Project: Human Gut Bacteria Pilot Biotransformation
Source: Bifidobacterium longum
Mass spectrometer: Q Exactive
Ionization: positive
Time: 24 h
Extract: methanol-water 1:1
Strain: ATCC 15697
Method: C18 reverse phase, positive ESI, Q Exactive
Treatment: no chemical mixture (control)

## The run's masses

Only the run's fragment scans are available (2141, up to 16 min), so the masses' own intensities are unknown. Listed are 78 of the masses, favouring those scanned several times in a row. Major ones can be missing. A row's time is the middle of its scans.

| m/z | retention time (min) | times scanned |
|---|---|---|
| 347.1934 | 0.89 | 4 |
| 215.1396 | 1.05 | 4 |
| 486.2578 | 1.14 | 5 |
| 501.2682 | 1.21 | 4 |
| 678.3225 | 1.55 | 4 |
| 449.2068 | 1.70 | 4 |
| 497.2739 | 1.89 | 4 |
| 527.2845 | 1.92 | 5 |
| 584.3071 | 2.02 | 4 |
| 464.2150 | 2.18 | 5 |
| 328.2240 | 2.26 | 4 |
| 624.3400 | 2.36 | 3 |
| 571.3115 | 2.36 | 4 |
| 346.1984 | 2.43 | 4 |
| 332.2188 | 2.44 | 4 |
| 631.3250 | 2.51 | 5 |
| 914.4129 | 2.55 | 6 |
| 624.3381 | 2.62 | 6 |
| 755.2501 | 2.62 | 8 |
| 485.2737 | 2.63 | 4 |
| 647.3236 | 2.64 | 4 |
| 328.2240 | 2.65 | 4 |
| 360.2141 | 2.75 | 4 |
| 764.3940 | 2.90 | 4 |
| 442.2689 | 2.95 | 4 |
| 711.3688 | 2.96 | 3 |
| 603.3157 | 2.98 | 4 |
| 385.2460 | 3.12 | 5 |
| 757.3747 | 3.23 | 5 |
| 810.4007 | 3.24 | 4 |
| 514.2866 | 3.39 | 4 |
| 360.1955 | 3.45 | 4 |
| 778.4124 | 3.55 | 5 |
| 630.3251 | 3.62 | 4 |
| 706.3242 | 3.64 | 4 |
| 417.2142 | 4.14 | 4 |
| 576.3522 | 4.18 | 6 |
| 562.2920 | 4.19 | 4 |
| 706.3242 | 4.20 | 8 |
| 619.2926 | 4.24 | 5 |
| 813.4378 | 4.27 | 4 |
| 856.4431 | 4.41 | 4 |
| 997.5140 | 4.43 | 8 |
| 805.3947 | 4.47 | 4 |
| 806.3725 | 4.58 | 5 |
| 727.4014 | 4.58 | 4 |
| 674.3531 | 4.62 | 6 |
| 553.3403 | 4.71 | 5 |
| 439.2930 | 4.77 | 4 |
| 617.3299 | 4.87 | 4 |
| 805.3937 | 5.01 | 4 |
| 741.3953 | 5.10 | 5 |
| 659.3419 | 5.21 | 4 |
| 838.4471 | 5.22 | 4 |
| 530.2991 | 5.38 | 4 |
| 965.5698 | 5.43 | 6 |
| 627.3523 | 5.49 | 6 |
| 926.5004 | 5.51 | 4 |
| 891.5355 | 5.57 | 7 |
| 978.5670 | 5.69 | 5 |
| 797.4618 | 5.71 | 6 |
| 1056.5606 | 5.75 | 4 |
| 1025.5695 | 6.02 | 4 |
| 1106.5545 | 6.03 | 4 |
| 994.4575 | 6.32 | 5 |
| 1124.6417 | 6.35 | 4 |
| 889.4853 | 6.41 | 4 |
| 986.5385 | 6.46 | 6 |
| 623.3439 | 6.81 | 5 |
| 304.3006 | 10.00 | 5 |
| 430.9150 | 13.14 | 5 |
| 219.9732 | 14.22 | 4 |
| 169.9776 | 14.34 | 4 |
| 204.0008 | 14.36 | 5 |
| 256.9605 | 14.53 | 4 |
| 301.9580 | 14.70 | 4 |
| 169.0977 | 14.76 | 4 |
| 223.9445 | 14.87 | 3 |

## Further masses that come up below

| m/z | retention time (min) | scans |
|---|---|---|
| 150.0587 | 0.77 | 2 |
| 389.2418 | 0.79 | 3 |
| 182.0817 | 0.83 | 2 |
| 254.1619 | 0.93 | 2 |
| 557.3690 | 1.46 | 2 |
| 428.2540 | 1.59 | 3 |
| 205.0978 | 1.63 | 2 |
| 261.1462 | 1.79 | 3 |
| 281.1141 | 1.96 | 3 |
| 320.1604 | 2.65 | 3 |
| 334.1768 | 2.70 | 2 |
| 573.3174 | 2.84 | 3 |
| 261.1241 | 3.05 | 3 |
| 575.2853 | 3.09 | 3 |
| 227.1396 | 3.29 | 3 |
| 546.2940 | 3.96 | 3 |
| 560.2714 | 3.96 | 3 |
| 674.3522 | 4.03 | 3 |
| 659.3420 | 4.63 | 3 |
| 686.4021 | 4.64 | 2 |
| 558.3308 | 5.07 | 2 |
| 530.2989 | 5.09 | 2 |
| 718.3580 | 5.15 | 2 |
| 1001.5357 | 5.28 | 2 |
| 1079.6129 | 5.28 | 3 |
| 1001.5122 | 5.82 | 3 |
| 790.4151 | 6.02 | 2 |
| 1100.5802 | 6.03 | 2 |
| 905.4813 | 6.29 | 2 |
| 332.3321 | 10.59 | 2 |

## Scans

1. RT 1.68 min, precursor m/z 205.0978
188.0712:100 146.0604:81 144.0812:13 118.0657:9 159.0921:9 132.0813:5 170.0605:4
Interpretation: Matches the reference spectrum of Tryptophan. Formula C11H12N2O2, ion [M+H]+, structure NC(Cc1c[nH]c2ccccc12)C(=O)O. The spectrum does not separate it from O=C(O)CNCc1c[nH]c2ccccc12.
Peaks:
- 118.0657 C8H8N+ loss of C3H5NO2
- 132.0813 C9H10N+ loss of C2H3NO2
- 144.0812 C10H10N+ loss of CH3NO2
- 146.0604 C9H8NO+ loss of C2H5NO
- 159.0921 C10H11N2+ loss of CH2O2
- 170.0605 C11H8NO+ loss of H2O + NH3
- 188.0712 C11H10NO2+ loss of NH3

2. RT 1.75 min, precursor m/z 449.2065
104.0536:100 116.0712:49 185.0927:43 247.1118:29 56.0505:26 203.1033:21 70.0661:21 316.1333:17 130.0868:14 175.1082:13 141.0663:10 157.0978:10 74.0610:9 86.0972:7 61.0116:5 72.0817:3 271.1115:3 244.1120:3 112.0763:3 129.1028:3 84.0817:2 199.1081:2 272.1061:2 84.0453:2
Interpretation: Tentatively CSCCC(NC(=O)C(NC(=O)C(N)C(C)O)C(C)O)C(=O)N1CCCC1C(=O)O or a related isomer (C18H32N4O7S, [M+H]+).
Peaks:
- 56.0505 C3H6N+
- 61.0116 C2H5S+
- 70.0661 C4H8N+
- 74.0610 C3H8NO+
- 86.0972 C5H12N+
- 104.0536 C4H10NS+
- 116.0712 C5H10NO2+
- 130.0868 C6H12NO2+
- 141.0663 C6H9N2O2+
- 157.0978 C7H13N2O2+
- 175.1082 C7H15N2O3+
- 185.0927 C8H13N2O3+
- 203.1033 C8H15N2O4+
- 247.1118 C10H19N2O3S+
- 316.1333 C13H22N3O4S+

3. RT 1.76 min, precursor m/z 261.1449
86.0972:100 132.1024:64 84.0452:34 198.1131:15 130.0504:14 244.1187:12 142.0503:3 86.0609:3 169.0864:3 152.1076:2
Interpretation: [M+H]+ of gamma-Glutamylleucine (C11H20N2O5); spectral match. CC(C)CC(NC(=O)CCC(N)C(=O)O)C(=O)O A positional isomer or stereoisomer could give the same spectrum.
Peaks:
- 84.0452 C4H6NO+
- 86.0609 C4H8NO+
- 86.0972 C5H12N+
- 130.0504 C5H8NO3+
- 132.1024 C6H14NO2+
- 142.0503 C6H8NO3+
- 152.1076 C9H14NO+
- 169.0864 C9H13O3+ loss of C2H8N2O2
- 198.1131 C10H16NO3+ loss of CH5NO2
- 244.1187 C11H18NO5+ loss of NH3

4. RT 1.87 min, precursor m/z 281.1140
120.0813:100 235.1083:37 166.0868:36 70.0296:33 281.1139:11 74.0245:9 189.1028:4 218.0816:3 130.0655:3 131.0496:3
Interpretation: [M+H]+ of C13H16N2O5; best candidate, uncertain: beta-aspartyl-phenylalanine, NC(CC(=O)NC(Cc1ccccc1)C(=O)O)C(=O)O.
Structure candidates for C13H16N2O5 [M+H]+, most likely first:
- beta-aspartyl-phenylalanine, NC(CC(=O)NC(Cc1ccccc1)C(=O)O)C(=O)O, p=0.62
- Asp-Phe, NC(CC(=O)O)C(=O)NC(Cc1ccccc1)C(=O)O, p=0.05
- none of these, p=0.33
Peaks:
- 70.0296 C3H4NO+
- 74.0245 C2H4NO2+
- 120.0813 C8H10N+
- 166.0868 C9H12NO2+
- 189.1028 C11H13N2O+ loss of C2H4O4
- 235.1083 C12H15N2O3+ loss of CH2O2
- 281.1139 C13H17N2O5+ (precursor)

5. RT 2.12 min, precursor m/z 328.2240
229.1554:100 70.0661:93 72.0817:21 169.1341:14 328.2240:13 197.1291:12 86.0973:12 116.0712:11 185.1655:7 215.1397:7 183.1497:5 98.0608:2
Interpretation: Tentatively Diprotin B, CC(C)CC(NC(=O)C1CCCN1C(=O)C(N)C(C)C)C(=O)O or a related isomer (C16H29N3O4, [M+H]+).
Structure candidates for C16H29N3O4 [M+H]+, most likely first:
- Diprotin B, CC(C)CC(NC(=O)C1CCCN1C(=O)C(N)C(C)C)C(=O)O, p=0.30
- CCC(C)C(NC(=O)C1CCCN1C(=O)C(N)C(C)C)C(=O)O, p=0.11
- none of these, p=0.59
Peaks:
- 70.0661 C4H8N+
- 72.0817 C4H10N+
- 86.0973 C5H12N+
- 116.0712 C5H10NO2+
- 169.1341 C9H17N2O+
- 183.1497 C10H19N2O+
- 185.1655 C10H21N2O+
- 197.1291 C10H17N2O2+
- 215.1397 C10H19N2O3+
- 229.1554 C11H21N2O3+ loss of C5H9NO
- 328.2240 C16H30N3O4+ (precursor)

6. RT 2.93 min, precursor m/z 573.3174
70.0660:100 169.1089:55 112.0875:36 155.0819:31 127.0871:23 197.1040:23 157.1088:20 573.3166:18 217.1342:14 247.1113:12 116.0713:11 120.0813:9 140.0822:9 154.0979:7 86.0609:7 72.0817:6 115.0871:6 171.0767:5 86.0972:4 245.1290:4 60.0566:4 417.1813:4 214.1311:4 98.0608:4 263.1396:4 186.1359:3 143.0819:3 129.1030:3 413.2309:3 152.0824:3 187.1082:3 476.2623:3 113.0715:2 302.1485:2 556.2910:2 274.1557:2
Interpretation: Tentatively NC(N)=NCCCC(N)C(=O)NCC(=O)N1CCCC1C(=O)NC(Cc1ccccc1)C(=O)N1CCCC1C(=O)O or a related isomer (C27H40N8O6, [M+H]+).
Structure candidates for C27H40N8O6 [M+H]+, most likely first:
- NC(N)=NCCCC(N)C(=O)NCC(=O)N1CCCC1C(=O)NC(Cc1ccccc1)C(=O)N1CCCC1C(=O)O, p=0.14
- none of these, p=0.86
Peaks:
- 70.0660 C4H8N+
- 72.0817 C4H10N+
- 86.0609 C4H8NO+
- 86.0972 C5H12N+
- 112.0875 C5H10N3+
- 115.0871 C5H11N2O+
- 116.0713 C5H10NO2+
- 120.0813 C8H10N+
- 127.0871 C6H11N2O+
- 140.0822 C6H10N3O+
- 154.0979 C7H12N3O+
- 155.0819 C7H11N2O2+
- 157.1088 C6H13N4O+
- 169.1089 C7H13N4O+
- 171.0767 C7H11N2O3+
- 197.1040 C8H13N4O2+
- 217.1342 C13H17N2O+
- 245.1290 C14H17N2O2+
- 573.3166 C27H41N8O6+ (precursor)

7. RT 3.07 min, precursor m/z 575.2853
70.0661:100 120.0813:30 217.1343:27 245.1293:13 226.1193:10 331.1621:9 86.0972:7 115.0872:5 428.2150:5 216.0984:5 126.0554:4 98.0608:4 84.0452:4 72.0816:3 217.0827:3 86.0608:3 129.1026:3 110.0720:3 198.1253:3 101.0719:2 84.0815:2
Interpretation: Likely NC(=O)CCC(NC(=O)C1CCCN1C(=O)C1CCCN1C(=O)C(N)Cc1ccccc1)C(=O)NC(CO)C(=O)O or a close isomer (C27H38N6O8, [M+H]+).
Peaks:
- 70.0661 C4H8N+
- 86.0972 C5H12N+
- 115.0872 C5H11N2O+
- 120.0813 C8H10N+
- 126.0554 C6H8NO2+
- 216.0984 C8H14N3O4+
- 217.1343 C13H17N2O+
- 226.1193 C10H16N3O3+
- 245.1293 C14H17N2O2+
- 331.1621 C13H23N4O6+
- 428.2150 C18H30N5O7+

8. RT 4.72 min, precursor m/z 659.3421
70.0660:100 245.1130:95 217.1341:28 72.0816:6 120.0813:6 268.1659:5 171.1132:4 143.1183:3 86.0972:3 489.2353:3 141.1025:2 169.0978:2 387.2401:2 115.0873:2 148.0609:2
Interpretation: Likely CC(NC(=O)C(N)C(C)C)C(=O)N1CCCC1C(=O)NC(Cc1ccccc1)C(=O)N1CCCC1C(=O)NC(CCC(=O)O)C(=O)O or a close isomer (C32H46N6O9, [M+H]+). Class: Carboxylic acids and derivatives.
Peaks:
- 70.0660 C4H8N+
- 72.0816 C4H10N+
- 120.0813 C8H10N+
- 171.1132 C8H15N2O2+
- 217.1341 C13H17N2O+
- 245.1130 C8H15N5O4+•
- 268.1659 C13H22N3O3+

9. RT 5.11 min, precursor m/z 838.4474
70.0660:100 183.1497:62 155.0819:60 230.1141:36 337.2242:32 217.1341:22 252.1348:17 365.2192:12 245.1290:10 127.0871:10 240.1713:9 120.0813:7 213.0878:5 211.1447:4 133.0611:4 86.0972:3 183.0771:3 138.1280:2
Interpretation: Tentatively CCC(C)C(NC(=O)C1CCCN1C(=O)CNC(=O)C1CCCN1C(=O)C(Cc1ccccc1)NC(=O)C1CCCN1)C(=O)N1CCCC1C(=O)NC(CC(N)=O)C(=O)O or a related isomer (C41H59N9O10, [M+H]+).
Structure candidates for C41H59N9O10 [M+H]+, most likely first:
- CCC(C)C(NC(=O)C1CCCN1C(=O)CNC(=O)C1CCCN1C(=O)C(Cc1ccccc1)NC(=O)C1CCCN1)C(=O)N1CCCC1C(=O)NC(CC(N)=O)C(=O)O, p=0.42
- CC(C)CC(NC(=O)C1CCCN1C(=O)CNC(=O)C1CCCN1C(=O)C(Cc1ccccc1)NC(=O)C1CCCN1)C(=O)N1CCCC1C(=O)NC(CC(N)=O)C(=O)O (in silico), p=0.03
- none of these, p=0.55
Peaks:
- 70.0660 C4H8N+
- 120.0813 C8H10N+
- 127.0871 C6H11N2O+
- 155.0819 C7H11N2O2+
- 183.1497 C10H19N2O+
- 213.0878 C9H13N2O4+
- 217.1341 C13H17N2O+
- 230.1141 C9H16N3O4+
- 240.1713 C12H22N3O2+
- 245.1290 C14H17N2O2+
- 252.1348 C12H18N3O3+

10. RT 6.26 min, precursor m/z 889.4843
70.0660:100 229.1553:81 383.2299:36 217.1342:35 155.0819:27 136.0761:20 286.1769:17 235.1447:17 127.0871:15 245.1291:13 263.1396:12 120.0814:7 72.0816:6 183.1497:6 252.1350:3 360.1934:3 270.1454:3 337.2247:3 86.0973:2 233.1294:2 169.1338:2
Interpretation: Tentatively CCC(C)C(NC(=O)C1CCCN1C(=O)CNC(=O)C1CCCN1C(=O)C(Cc1ccccc1)NC(=O)C1CCCN1C(=O)C(Cc1ccc(O)cc1)NC(=O)C(N)C(C)C)C(=O)O or a related isomer (C46H64N8O10, [M+H]+).
Structure candidates for C46H64N8O10 [M+H]+, most likely first:
- CCC(C)C(NC(=O)C1CCCN1C(=O)CNC(=O)C1CCCN1C(=O)C(Cc1ccccc1)NC(=O)C1CCCN1C(=O)C(Cc1ccc(O)cc1)NC(=O)C(N)C(C)C)C(=O)O, p=0.23
- CCC(C)C(NC(=O)C1CCCN1C(=O)CNC(=O)C1CCCN1C(=O)C(Cc1ccccc1)NC(=O)C1CCCN1C(=O)C(NC(=O)C(N)Cc1ccc(O)cc1)C(C)C)C(=O)O (in silico), p=0.03
- none of these, p=0.74
Peaks:
- 70.0660 C4H8N+
- 72.0816 C4H10N+
- 120.0814 C8H10N+
- 127.0871 C6H11N2O+
- 136.0761 C8H10NO+
- 155.0819 C7H11N2O2+
- 183.1497 C10H19N2O+
- 217.1342 C13H17N2O+
- 229.1553 C11H21N2O3+
- 235.1447 C13H19N2O2+
- 245.1291 C14H17N2O2+
- 263.1396 C14H19N2O3+
- 286.1769 C13H24N3O4+

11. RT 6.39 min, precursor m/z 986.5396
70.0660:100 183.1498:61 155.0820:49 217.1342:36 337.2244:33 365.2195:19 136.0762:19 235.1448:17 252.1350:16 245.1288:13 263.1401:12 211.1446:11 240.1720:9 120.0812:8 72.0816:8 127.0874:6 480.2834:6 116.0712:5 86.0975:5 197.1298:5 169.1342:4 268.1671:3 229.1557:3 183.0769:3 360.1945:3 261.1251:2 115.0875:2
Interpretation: Tentatively CCC(C)C(NC(=O)C1CCCN1C(=O)CNC(=O)C1CCCN1C(=O)C(Cc1ccccc1)NC(=O)C1CCCN1C(=O)C(Cc1ccc(O)cc1)NC(=O)C(N)C(C)C)C(=O)N1CCCC1C(=O)O or a related isomer (C51H71N9O11, [M+H]+).
Structure candidates for C51H71N9O11 [M+H]+, most likely first:
- CCC(C)C(NC(=O)C1CCCN1C(=O)CNC(=O)C1CCCN1C(=O)C(Cc1ccccc1)NC(=O)C1CCCN1C(=O)C(Cc1ccc(O)cc1)NC(=O)C(N)C(C)C)C(=O)N1CCCC1C(=O)O, p=0.35
- none of these, p=0.65
Peaks:
- 70.0660 C4H8N+
- 72.0816 C4H10N+
- 86.0975 C5H12N+
- 116.0712 C5H10NO2+
- 120.0812 C8H10N+
- 127.0874 C6H11N2O+
- 136.0762 C8H10NO+
- 155.0820 C7H11N2O2+
- 183.1498 C10H19N2O+
- 197.1298 C10H17N2O2+
- 211.1446 C11H19N2O2+
- 217.1342 C13H17N2O+
- 235.1448 C13H19N2O2+
- 240.1720 C12H22N3O2+
- 245.1288 C14H17N2O2+
- 252.1350 C12H18N3O3+
- 263.1401 C14H19N2O3+

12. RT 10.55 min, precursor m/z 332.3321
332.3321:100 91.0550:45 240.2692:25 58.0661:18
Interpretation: [M]+ of C23H42N: Benzyl-dimethyl-tetradecylammonium, CCCCCCCCCCCCCC[N+](C)(C)Cc1ccccc1, or an isomer much like it.
Peaks:
- 58.0661 C3H8N+
- 91.0550 C7H7+
- 240.2692 C16H34N+ loss of C7H8
- 332.3321 C23H42N+ (precursor)

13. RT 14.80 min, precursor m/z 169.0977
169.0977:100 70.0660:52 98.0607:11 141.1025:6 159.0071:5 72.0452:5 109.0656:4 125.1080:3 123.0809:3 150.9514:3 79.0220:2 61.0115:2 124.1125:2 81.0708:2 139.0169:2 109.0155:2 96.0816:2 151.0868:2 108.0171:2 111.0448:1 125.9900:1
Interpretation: Tentatively Cyclo(-Ala-Pro), CC1N=C(O)C2CCCN2C1=O or a related isomer (C8H12N2O2, [M+H]+). Class: Carboxylic acids and derivatives.
Structure candidates for C8H12N2O2 [M+H]+, most likely first:
- Cyclo(-Ala-Pro), CC1N=C(O)C2CCCN2C1=O, p=0.40
- none of these, p=0.60
Peaks:
- 70.0660 C4H8N+ loss of C4H5NO2
- 72.0452 C3H6NO+ loss of C5H7NO
- 81.0708 C6H9+ loss of C2H4N2O2
- 98.0607 C5H8NO+ loss of C3H5NO
- 109.0656 C7H9O+ loss of CH4N2O
- 125.1080 C7H13N2+ loss of CO2
- 141.1025 C7H13N2O+ loss of CO
- 169.0977 C8H13N2O2+ (precursor)

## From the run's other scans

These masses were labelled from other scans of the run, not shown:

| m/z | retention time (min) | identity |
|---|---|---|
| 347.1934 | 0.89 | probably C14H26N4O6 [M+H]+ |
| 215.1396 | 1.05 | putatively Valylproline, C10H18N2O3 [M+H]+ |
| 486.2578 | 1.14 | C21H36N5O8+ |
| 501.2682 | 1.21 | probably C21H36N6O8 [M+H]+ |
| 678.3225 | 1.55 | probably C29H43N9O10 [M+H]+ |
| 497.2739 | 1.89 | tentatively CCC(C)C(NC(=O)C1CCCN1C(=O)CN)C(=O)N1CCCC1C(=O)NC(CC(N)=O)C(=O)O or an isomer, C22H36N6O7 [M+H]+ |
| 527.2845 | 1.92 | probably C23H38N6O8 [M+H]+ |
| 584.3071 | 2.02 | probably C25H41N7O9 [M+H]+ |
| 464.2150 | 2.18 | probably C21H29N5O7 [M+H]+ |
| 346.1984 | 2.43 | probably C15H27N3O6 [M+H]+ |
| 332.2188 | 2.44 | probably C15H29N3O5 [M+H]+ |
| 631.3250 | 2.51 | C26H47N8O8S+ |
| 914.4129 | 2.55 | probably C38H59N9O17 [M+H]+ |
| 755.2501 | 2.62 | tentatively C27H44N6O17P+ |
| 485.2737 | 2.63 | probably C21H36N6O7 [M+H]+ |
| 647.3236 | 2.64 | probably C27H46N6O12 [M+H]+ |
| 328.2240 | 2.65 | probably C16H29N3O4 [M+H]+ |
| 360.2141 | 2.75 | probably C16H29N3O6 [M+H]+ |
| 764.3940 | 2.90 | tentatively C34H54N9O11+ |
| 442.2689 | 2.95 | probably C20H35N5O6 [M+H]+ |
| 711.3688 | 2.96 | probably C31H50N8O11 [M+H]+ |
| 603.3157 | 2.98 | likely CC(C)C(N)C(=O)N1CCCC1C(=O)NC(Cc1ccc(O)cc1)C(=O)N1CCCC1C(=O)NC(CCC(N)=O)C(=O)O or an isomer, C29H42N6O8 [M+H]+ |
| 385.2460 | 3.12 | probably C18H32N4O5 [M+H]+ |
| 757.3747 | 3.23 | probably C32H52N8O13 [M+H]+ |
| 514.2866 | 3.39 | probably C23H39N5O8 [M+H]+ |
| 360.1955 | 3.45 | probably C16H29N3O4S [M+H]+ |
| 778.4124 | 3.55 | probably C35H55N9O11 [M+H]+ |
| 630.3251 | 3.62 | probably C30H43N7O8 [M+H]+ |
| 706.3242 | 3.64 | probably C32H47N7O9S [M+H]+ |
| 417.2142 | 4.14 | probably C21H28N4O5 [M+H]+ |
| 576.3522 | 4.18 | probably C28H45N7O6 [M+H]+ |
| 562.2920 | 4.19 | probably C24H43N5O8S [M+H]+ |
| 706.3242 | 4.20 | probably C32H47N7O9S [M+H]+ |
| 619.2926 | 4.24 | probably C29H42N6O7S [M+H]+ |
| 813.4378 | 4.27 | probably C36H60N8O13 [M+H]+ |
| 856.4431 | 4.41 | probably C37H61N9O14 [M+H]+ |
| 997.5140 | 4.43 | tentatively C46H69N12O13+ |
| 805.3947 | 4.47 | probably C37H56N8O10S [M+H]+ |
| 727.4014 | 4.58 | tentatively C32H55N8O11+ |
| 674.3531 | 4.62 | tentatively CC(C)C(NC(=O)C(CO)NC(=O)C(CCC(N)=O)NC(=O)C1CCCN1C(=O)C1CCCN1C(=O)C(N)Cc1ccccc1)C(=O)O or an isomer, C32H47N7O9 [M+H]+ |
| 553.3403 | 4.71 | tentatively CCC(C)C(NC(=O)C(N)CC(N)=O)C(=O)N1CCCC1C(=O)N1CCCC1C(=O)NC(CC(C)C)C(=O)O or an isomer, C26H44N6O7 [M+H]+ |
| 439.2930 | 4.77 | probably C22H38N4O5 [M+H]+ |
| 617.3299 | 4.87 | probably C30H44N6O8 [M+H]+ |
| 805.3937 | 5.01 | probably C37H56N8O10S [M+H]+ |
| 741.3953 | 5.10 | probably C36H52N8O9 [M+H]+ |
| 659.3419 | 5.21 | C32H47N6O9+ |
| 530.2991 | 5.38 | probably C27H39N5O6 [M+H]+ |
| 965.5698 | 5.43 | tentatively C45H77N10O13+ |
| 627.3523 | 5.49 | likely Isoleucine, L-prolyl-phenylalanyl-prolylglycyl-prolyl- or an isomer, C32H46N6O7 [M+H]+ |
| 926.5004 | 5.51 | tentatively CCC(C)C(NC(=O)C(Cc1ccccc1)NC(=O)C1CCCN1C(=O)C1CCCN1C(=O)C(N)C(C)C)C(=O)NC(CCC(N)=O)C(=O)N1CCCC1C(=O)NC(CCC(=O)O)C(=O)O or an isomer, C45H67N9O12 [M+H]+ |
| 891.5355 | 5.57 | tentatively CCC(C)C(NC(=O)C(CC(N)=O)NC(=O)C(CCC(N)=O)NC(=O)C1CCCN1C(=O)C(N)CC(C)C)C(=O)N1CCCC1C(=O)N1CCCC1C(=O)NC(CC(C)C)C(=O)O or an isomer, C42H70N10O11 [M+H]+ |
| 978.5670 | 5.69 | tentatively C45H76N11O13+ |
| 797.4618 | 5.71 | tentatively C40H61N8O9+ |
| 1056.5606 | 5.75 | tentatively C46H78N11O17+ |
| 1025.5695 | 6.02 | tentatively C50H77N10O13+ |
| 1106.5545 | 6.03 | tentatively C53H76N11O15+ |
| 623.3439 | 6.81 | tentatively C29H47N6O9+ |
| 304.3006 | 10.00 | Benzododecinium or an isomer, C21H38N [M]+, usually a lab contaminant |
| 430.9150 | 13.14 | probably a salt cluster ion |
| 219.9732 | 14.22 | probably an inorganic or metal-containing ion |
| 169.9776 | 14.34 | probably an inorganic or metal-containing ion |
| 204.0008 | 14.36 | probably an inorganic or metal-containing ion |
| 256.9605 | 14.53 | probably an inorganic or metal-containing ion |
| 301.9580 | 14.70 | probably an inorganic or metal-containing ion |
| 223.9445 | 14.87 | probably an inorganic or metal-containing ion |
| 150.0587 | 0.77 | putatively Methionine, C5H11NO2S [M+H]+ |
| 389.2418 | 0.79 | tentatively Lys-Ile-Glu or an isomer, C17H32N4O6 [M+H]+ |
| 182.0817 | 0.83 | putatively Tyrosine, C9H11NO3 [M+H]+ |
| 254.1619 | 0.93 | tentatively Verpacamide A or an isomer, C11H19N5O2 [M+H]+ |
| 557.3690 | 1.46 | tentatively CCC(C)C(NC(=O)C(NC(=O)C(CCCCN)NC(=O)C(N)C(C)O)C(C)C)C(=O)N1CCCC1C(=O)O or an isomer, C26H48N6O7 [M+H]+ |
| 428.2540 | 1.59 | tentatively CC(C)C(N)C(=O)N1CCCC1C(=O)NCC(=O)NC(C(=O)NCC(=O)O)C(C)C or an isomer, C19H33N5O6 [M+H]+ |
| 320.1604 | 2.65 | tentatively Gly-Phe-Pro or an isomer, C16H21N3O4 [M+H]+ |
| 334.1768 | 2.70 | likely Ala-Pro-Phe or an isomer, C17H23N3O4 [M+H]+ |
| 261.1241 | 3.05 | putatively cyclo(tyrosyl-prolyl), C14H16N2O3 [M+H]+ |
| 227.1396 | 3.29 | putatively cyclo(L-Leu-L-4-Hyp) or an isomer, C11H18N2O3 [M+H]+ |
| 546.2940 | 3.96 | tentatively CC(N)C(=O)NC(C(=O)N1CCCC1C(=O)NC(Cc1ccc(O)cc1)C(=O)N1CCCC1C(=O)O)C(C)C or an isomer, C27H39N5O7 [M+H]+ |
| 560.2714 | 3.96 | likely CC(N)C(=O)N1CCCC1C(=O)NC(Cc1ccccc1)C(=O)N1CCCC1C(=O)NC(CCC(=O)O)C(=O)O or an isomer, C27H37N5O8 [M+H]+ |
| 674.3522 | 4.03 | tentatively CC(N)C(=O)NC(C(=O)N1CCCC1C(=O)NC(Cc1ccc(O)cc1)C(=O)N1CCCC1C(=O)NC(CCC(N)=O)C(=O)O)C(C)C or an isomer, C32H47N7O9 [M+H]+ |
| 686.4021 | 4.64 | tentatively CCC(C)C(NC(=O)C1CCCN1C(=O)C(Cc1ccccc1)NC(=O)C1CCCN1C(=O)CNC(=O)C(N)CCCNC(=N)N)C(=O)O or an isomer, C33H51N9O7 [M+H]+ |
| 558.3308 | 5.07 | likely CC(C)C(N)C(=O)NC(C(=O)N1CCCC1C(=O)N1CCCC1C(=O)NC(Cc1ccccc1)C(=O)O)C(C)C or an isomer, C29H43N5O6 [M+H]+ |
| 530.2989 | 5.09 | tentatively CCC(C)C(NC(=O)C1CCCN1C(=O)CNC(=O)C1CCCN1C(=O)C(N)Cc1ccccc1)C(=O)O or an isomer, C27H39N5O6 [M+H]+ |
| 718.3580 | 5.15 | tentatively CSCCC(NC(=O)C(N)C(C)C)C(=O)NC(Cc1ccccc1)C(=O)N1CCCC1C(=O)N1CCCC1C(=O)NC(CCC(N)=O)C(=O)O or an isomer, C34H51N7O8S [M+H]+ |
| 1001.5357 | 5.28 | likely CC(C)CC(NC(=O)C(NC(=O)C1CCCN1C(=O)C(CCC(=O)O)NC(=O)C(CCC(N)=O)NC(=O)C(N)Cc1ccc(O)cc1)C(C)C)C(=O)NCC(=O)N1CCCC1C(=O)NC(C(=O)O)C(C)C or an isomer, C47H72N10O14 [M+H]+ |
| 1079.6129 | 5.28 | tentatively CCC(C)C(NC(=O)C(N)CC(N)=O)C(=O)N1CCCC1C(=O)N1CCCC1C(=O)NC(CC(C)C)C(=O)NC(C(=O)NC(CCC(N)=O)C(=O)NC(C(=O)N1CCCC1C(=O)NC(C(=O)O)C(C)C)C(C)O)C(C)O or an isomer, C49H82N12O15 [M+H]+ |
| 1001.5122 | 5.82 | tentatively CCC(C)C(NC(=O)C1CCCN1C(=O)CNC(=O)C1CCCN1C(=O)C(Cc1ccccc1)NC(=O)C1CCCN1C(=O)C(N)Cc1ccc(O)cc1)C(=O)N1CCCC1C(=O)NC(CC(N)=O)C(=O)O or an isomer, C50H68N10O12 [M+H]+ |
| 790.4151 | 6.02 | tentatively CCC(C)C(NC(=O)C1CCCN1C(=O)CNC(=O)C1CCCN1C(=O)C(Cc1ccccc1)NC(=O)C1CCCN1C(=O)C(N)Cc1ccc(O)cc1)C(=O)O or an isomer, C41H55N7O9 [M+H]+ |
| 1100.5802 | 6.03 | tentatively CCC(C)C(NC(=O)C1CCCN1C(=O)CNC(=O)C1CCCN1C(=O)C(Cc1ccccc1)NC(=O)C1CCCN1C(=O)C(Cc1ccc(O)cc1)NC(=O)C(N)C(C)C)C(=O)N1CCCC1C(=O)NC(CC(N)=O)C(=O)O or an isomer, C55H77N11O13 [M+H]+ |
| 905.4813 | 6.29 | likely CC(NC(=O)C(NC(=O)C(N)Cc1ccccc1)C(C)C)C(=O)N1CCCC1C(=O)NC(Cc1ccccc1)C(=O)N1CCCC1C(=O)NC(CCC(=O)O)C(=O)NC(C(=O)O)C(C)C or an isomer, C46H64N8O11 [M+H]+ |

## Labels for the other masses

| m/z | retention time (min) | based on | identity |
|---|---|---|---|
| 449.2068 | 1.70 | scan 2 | tentatively CSCCC(NC(=O)C(NC(=O)C(N)C(C)O)C(C)O)C(=O)N1CCCC1C(=O)O or an isomer, C18H32N4O7S [M+H]+ |
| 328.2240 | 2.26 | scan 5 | tentatively Diprotin B or an isomer, C16H29N3O4 [M+H]+ |
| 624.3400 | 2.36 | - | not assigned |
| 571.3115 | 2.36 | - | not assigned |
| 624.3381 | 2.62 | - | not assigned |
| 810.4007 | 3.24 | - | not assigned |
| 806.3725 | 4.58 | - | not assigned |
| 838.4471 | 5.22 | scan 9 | tentatively CCC(C)C(NC(=O)C1CCCN1C(=O)CNC(=O)C1CCCN1C(=O)C(Cc1ccccc1)NC(=O)C1CCCN1)C(=O)N1CCCC1C(=O)NC(CC(N)=O)C(=O)O or an isomer, C41H59N9O10 [M+H]+ |
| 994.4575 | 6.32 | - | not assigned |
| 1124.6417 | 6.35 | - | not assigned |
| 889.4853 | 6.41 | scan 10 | tentatively CCC(C)C(NC(=O)C1CCCN1C(=O)CNC(=O)C1CCCN1C(=O)C(Cc1ccccc1)NC(=O)C1CCCN1C(=O)C(Cc1ccc(O)cc1)NC(=O)C(N)C(C)C)C(=O)O or an isomer, C46H64N8O10 [M+H]+ |
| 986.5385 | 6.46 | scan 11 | tentatively CCC(C)C(NC(=O)C1CCCN1C(=O)CNC(=O)C1CCCN1C(=O)C(Cc1ccccc1)NC(=O)C1CCCN1C(=O)C(Cc1ccc(O)cc1)NC(=O)C(N)C(C)C)C(=O)N1CCCC1C(=O)O or an isomer, C51H71N9O11 [M+H]+ |
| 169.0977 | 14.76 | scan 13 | tentatively Cyclo(-Ala-Pro) or an isomer, C8H12N2O2 [M+H]+ |
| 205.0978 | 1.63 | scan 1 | putatively Tryptophan or an isomer, C11H12N2O2 [M+H]+ |
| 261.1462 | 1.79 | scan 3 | putatively gamma-Glutamylleucine or an isomer, C11H20N2O5 [M+H]+ |
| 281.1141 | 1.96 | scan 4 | tentatively beta-aspartyl-phenylalanine, C13H16N2O5 [M+H]+ |
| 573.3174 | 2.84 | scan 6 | tentatively NC(N)=NCCCC(N)C(=O)NCC(=O)N1CCCC1C(=O)NC(Cc1ccccc1)C(=O)N1CCCC1C(=O)O or an isomer, C27H40N8O6 [M+H]+ |
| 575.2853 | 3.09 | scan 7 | likely NC(=O)CCC(NC(=O)C1CCCN1C(=O)C1CCCN1C(=O)C(N)Cc1ccccc1)C(=O)NC(CO)C(=O)O or an isomer, C27H38N6O8 [M+H]+ |
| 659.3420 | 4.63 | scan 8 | likely CC(NC(=O)C(N)C(C)C)C(=O)N1CCCC1C(=O)NC(Cc1ccccc1)C(=O)N1CCCC1C(=O)NC(CCC(=O)O)C(=O)O or an isomer, C32H46N6O9 [M+H]+ |
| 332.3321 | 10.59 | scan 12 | Benzyl-dimethyl-tetradecylammonium or an isomer, C23H42N [M]+, usually a lab contaminant |

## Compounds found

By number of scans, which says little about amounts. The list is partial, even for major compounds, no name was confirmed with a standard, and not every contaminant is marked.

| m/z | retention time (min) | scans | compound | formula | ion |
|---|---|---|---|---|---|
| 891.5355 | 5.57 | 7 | tentatively CCC(C)C(NC(=O)C(CC(N)=O)NC(=O)C(CCC(N)=O)NC(=O)C1CCCN1C(=O)C(N)CC(C)C)C(=O)N1CCCC1C(=O)N1CCCC1C(=O)NC(CC(C)C)C(=O)O or an isomer | C42H70N10O11 | [M+H]+ |
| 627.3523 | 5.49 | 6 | likely Isoleucine, L-prolyl-phenylalanyl-prolylglycyl-prolyl- or an isomer | C32H46N6O7 | [M+H]+ |
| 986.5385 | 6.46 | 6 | tentatively CCC(C)C(NC(=O)C1CCCN1C(=O)CNC(=O)C1CCCN1C(=O)C(Cc1ccccc1)NC(=O)C1CCCN1C(=O)C(Cc1ccc(O)cc1)NC(=O)C(N)C(C)C)C(=O)N1CCCC1C(=O)O or an isomer | C51H71N9O11 | [M+H]+ |
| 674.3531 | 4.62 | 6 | tentatively CC(C)C(NC(=O)C(CO)NC(=O)C(CCC(N)=O)NC(=O)C1CCCN1C(=O)C1CCCN1C(=O)C(N)Cc1ccccc1)C(=O)O or an isomer | C32H47N7O9 | [M+H]+ |
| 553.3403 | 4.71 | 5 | tentatively CCC(C)C(NC(=O)C(N)CC(N)=O)C(=O)N1CCCC1C(=O)N1CCCC1C(=O)NC(CC(C)C)C(=O)O or an isomer | C26H44N6O7 | [M+H]+ |
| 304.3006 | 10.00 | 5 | Benzododecinium or an isomer, usually a lab contaminant | C21H38N | [M]+ |
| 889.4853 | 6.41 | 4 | tentatively CCC(C)C(NC(=O)C1CCCN1C(=O)CNC(=O)C1CCCN1C(=O)C(Cc1ccccc1)NC(=O)C1CCCN1C(=O)C(Cc1ccc(O)cc1)NC(=O)C(N)C(C)C)C(=O)O or an isomer | C46H64N8O10 | [M+H]+ |
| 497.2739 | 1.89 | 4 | tentatively CCC(C)C(NC(=O)C1CCCN1C(=O)CN)C(=O)N1CCCC1C(=O)NC(CC(N)=O)C(=O)O or an isomer | C22H36N6O7 | [M+H]+ |
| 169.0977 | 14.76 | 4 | tentatively Cyclo(-Ala-Pro) or an isomer | C8H12N2O2 | [M+H]+ |
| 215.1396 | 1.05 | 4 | putatively Valylproline | C10H18N2O3 | [M+H]+ |
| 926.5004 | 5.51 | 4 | tentatively CCC(C)C(NC(=O)C(Cc1ccccc1)NC(=O)C1CCCN1C(=O)C1CCCN1C(=O)C(N)C(C)C)C(=O)NC(CCC(N)=O)C(=O)N1CCCC1C(=O)NC(CCC(=O)O)C(=O)O or an isomer | C45H67N9O12 | [M+H]+ |
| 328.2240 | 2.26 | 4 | tentatively Diprotin B or an isomer | C16H29N3O4 | [M+H]+ |
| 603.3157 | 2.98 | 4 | likely CC(C)C(N)C(=O)N1CCCC1C(=O)NC(Cc1ccc(O)cc1)C(=O)N1CCCC1C(=O)NC(CCC(N)=O)C(=O)O or an isomer | C29H42N6O8 | [M+H]+ |
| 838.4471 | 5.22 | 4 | tentatively CCC(C)C(NC(=O)C1CCCN1C(=O)CNC(=O)C1CCCN1C(=O)C(Cc1ccccc1)NC(=O)C1CCCN1)C(=O)N1CCCC1C(=O)NC(CC(N)=O)C(=O)O or an isomer | C41H59N9O10 | [M+H]+ |
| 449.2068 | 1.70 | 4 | tentatively CSCCC(NC(=O)C(NC(=O)C(N)C(C)O)C(C)O)C(=O)N1CCCC1C(=O)O or an isomer | C18H32N4O7S | [M+H]+ |
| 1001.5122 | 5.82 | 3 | tentatively CCC(C)C(NC(=O)C1CCCN1C(=O)CNC(=O)C1CCCN1C(=O)C(Cc1ccccc1)NC(=O)C1CCCN1C(=O)C(N)Cc1ccc(O)cc1)C(=O)N1CCCC1C(=O)NC(CC(N)=O)C(=O)O or an isomer | C50H68N10O12 | [M+H]+ |
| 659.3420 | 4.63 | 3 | likely CC(NC(=O)C(N)C(C)C)C(=O)N1CCCC1C(=O)NC(Cc1ccccc1)C(=O)N1CCCC1C(=O)NC(CCC(=O)O)C(=O)O or an isomer | C32H46N6O9 | [M+H]+ |
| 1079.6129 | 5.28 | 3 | tentatively CCC(C)C(NC(=O)C(N)CC(N)=O)C(=O)N1CCCC1C(=O)N1CCCC1C(=O)NC(CC(C)C)C(=O)NC(C(=O)NC(CCC(N)=O)C(=O)NC(C(=O)N1CCCC1C(=O)NC(C(=O)O)C(C)C)C(C)O)C(C)O or an isomer | C49H82N12O15 | [M+H]+ |
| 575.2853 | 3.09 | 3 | likely NC(=O)CCC(NC(=O)C1CCCN1C(=O)C1CCCN1C(=O)C(N)Cc1ccccc1)C(=O)NC(CO)C(=O)O or an isomer | C27H38N6O8 | [M+H]+ |
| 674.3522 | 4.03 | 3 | tentatively CC(N)C(=O)NC(C(=O)N1CCCC1C(=O)NC(Cc1ccc(O)cc1)C(=O)N1CCCC1C(=O)NC(CCC(N)=O)C(=O)O)C(C)C or an isomer | C32H47N7O9 | [M+H]+ |
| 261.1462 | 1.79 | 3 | putatively gamma-Glutamylleucine or an isomer | C11H20N2O5 | [M+H]+ |
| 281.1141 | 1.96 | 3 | tentatively beta-aspartyl-phenylalanine | C13H16N2O5 | [M+H]+ |
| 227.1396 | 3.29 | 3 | putatively cyclo(L-Leu-L-4-Hyp) or an isomer | C11H18N2O3 | [M+H]+ |
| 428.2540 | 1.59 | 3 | tentatively CC(C)C(N)C(=O)N1CCCC1C(=O)NCC(=O)NC(C(=O)NCC(=O)O)C(C)C or an isomer | C19H33N5O6 | [M+H]+ |
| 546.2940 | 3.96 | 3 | tentatively CC(N)C(=O)NC(C(=O)N1CCCC1C(=O)NC(Cc1ccc(O)cc1)C(=O)N1CCCC1C(=O)O)C(C)C or an isomer | C27H39N5O7 | [M+H]+ |
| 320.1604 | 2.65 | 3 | tentatively Gly-Phe-Pro or an isomer | C16H21N3O4 | [M+H]+ |
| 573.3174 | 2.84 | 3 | tentatively NC(N)=NCCCC(N)C(=O)NCC(=O)N1CCCC1C(=O)NC(Cc1ccccc1)C(=O)N1CCCC1C(=O)O or an isomer | C27H40N8O6 | [M+H]+ |
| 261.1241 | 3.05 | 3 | putatively cyclo(tyrosyl-prolyl) | C14H16N2O3 | [M+H]+ |
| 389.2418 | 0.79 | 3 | tentatively Lys-Ile-Glu or an isomer | C17H32N4O6 | [M+H]+ |
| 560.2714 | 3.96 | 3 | likely CC(N)C(=O)N1CCCC1C(=O)NC(Cc1ccccc1)C(=O)N1CCCC1C(=O)NC(CCC(=O)O)C(=O)O or an isomer | C27H37N5O8 | [M+H]+ |
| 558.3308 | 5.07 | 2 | likely CC(C)C(N)C(=O)NC(C(=O)N1CCCC1C(=O)N1CCCC1C(=O)NC(Cc1ccccc1)C(=O)O)C(C)C or an isomer | C29H43N5O6 | [M+H]+ |
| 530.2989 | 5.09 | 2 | tentatively CCC(C)C(NC(=O)C1CCCN1C(=O)CNC(=O)C1CCCN1C(=O)C(N)Cc1ccccc1)C(=O)O or an isomer | C27H39N5O6 | [M+H]+ |
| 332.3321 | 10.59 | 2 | Benzyl-dimethyl-tetradecylammonium or an isomer, usually a lab contaminant | C23H42N | [M]+ |
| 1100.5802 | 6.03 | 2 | tentatively CCC(C)C(NC(=O)C1CCCN1C(=O)CNC(=O)C1CCCN1C(=O)C(Cc1ccccc1)NC(=O)C1CCCN1C(=O)C(Cc1ccc(O)cc1)NC(=O)C(N)C(C)C)C(=O)N1CCCC1C(=O)NC(CC(N)=O)C(=O)O or an isomer | C55H77N11O13 | [M+H]+ |
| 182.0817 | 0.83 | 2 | putatively Tyrosine | C9H11NO3 | [M+H]+ |
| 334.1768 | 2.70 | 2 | likely Ala-Pro-Phe or an isomer | C17H23N3O4 | [M+H]+ |
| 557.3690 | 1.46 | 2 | tentatively CCC(C)C(NC(=O)C(NC(=O)C(CCCCN)NC(=O)C(N)C(C)O)C(C)C)C(=O)N1CCCC1C(=O)O or an isomer | C26H48N6O7 | [M+H]+ |
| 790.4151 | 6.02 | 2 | tentatively CCC(C)C(NC(=O)C1CCCN1C(=O)CNC(=O)C1CCCN1C(=O)C(Cc1ccccc1)NC(=O)C1CCCN1C(=O)C(N)Cc1ccc(O)cc1)C(=O)O or an isomer | C41H55N7O9 | [M+H]+ |
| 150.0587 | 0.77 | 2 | putatively Methionine | C5H11NO2S | [M+H]+ |
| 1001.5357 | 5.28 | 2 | likely CC(C)CC(NC(=O)C(NC(=O)C1CCCN1C(=O)C(CCC(=O)O)NC(=O)C(CCC(N)=O)NC(=O)C(N)Cc1ccc(O)cc1)C(C)C)C(=O)NCC(=O)N1CCCC1C(=O)NC(C(=O)O)C(C)C or an isomer | C47H72N10O14 | [M+H]+ |
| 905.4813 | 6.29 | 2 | likely CC(NC(=O)C(NC(=O)C(N)Cc1ccccc1)C(C)C)C(=O)N1CCCC1C(=O)NC(Cc1ccccc1)C(=O)N1CCCC1C(=O)NC(CCC(=O)O)C(=O)NC(C(=O)O)C(C)C or an isomer | C46H64N8O11 | [M+H]+ |
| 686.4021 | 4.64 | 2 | tentatively CCC(C)C(NC(=O)C1CCCN1C(=O)C(Cc1ccccc1)NC(=O)C1CCCN1C(=O)CNC(=O)C(N)CCCNC(=N)N)C(=O)O or an isomer | C33H51N9O7 | [M+H]+ |
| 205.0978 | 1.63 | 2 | putatively Tryptophan or an isomer | C11H12N2O2 | [M+H]+ |
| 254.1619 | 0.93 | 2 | tentatively Verpacamide A or an isomer | C11H19N5O2 | [M+H]+ |
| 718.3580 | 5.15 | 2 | tentatively CSCCC(NC(=O)C(N)C(C)C)C(=O)NC(Cc1ccccc1)C(=O)N1CCCC1C(=O)N1CCCC1C(=O)NC(CCC(N)=O)C(=O)O or an isomer | C34H51N7O8S | [M+H]+ |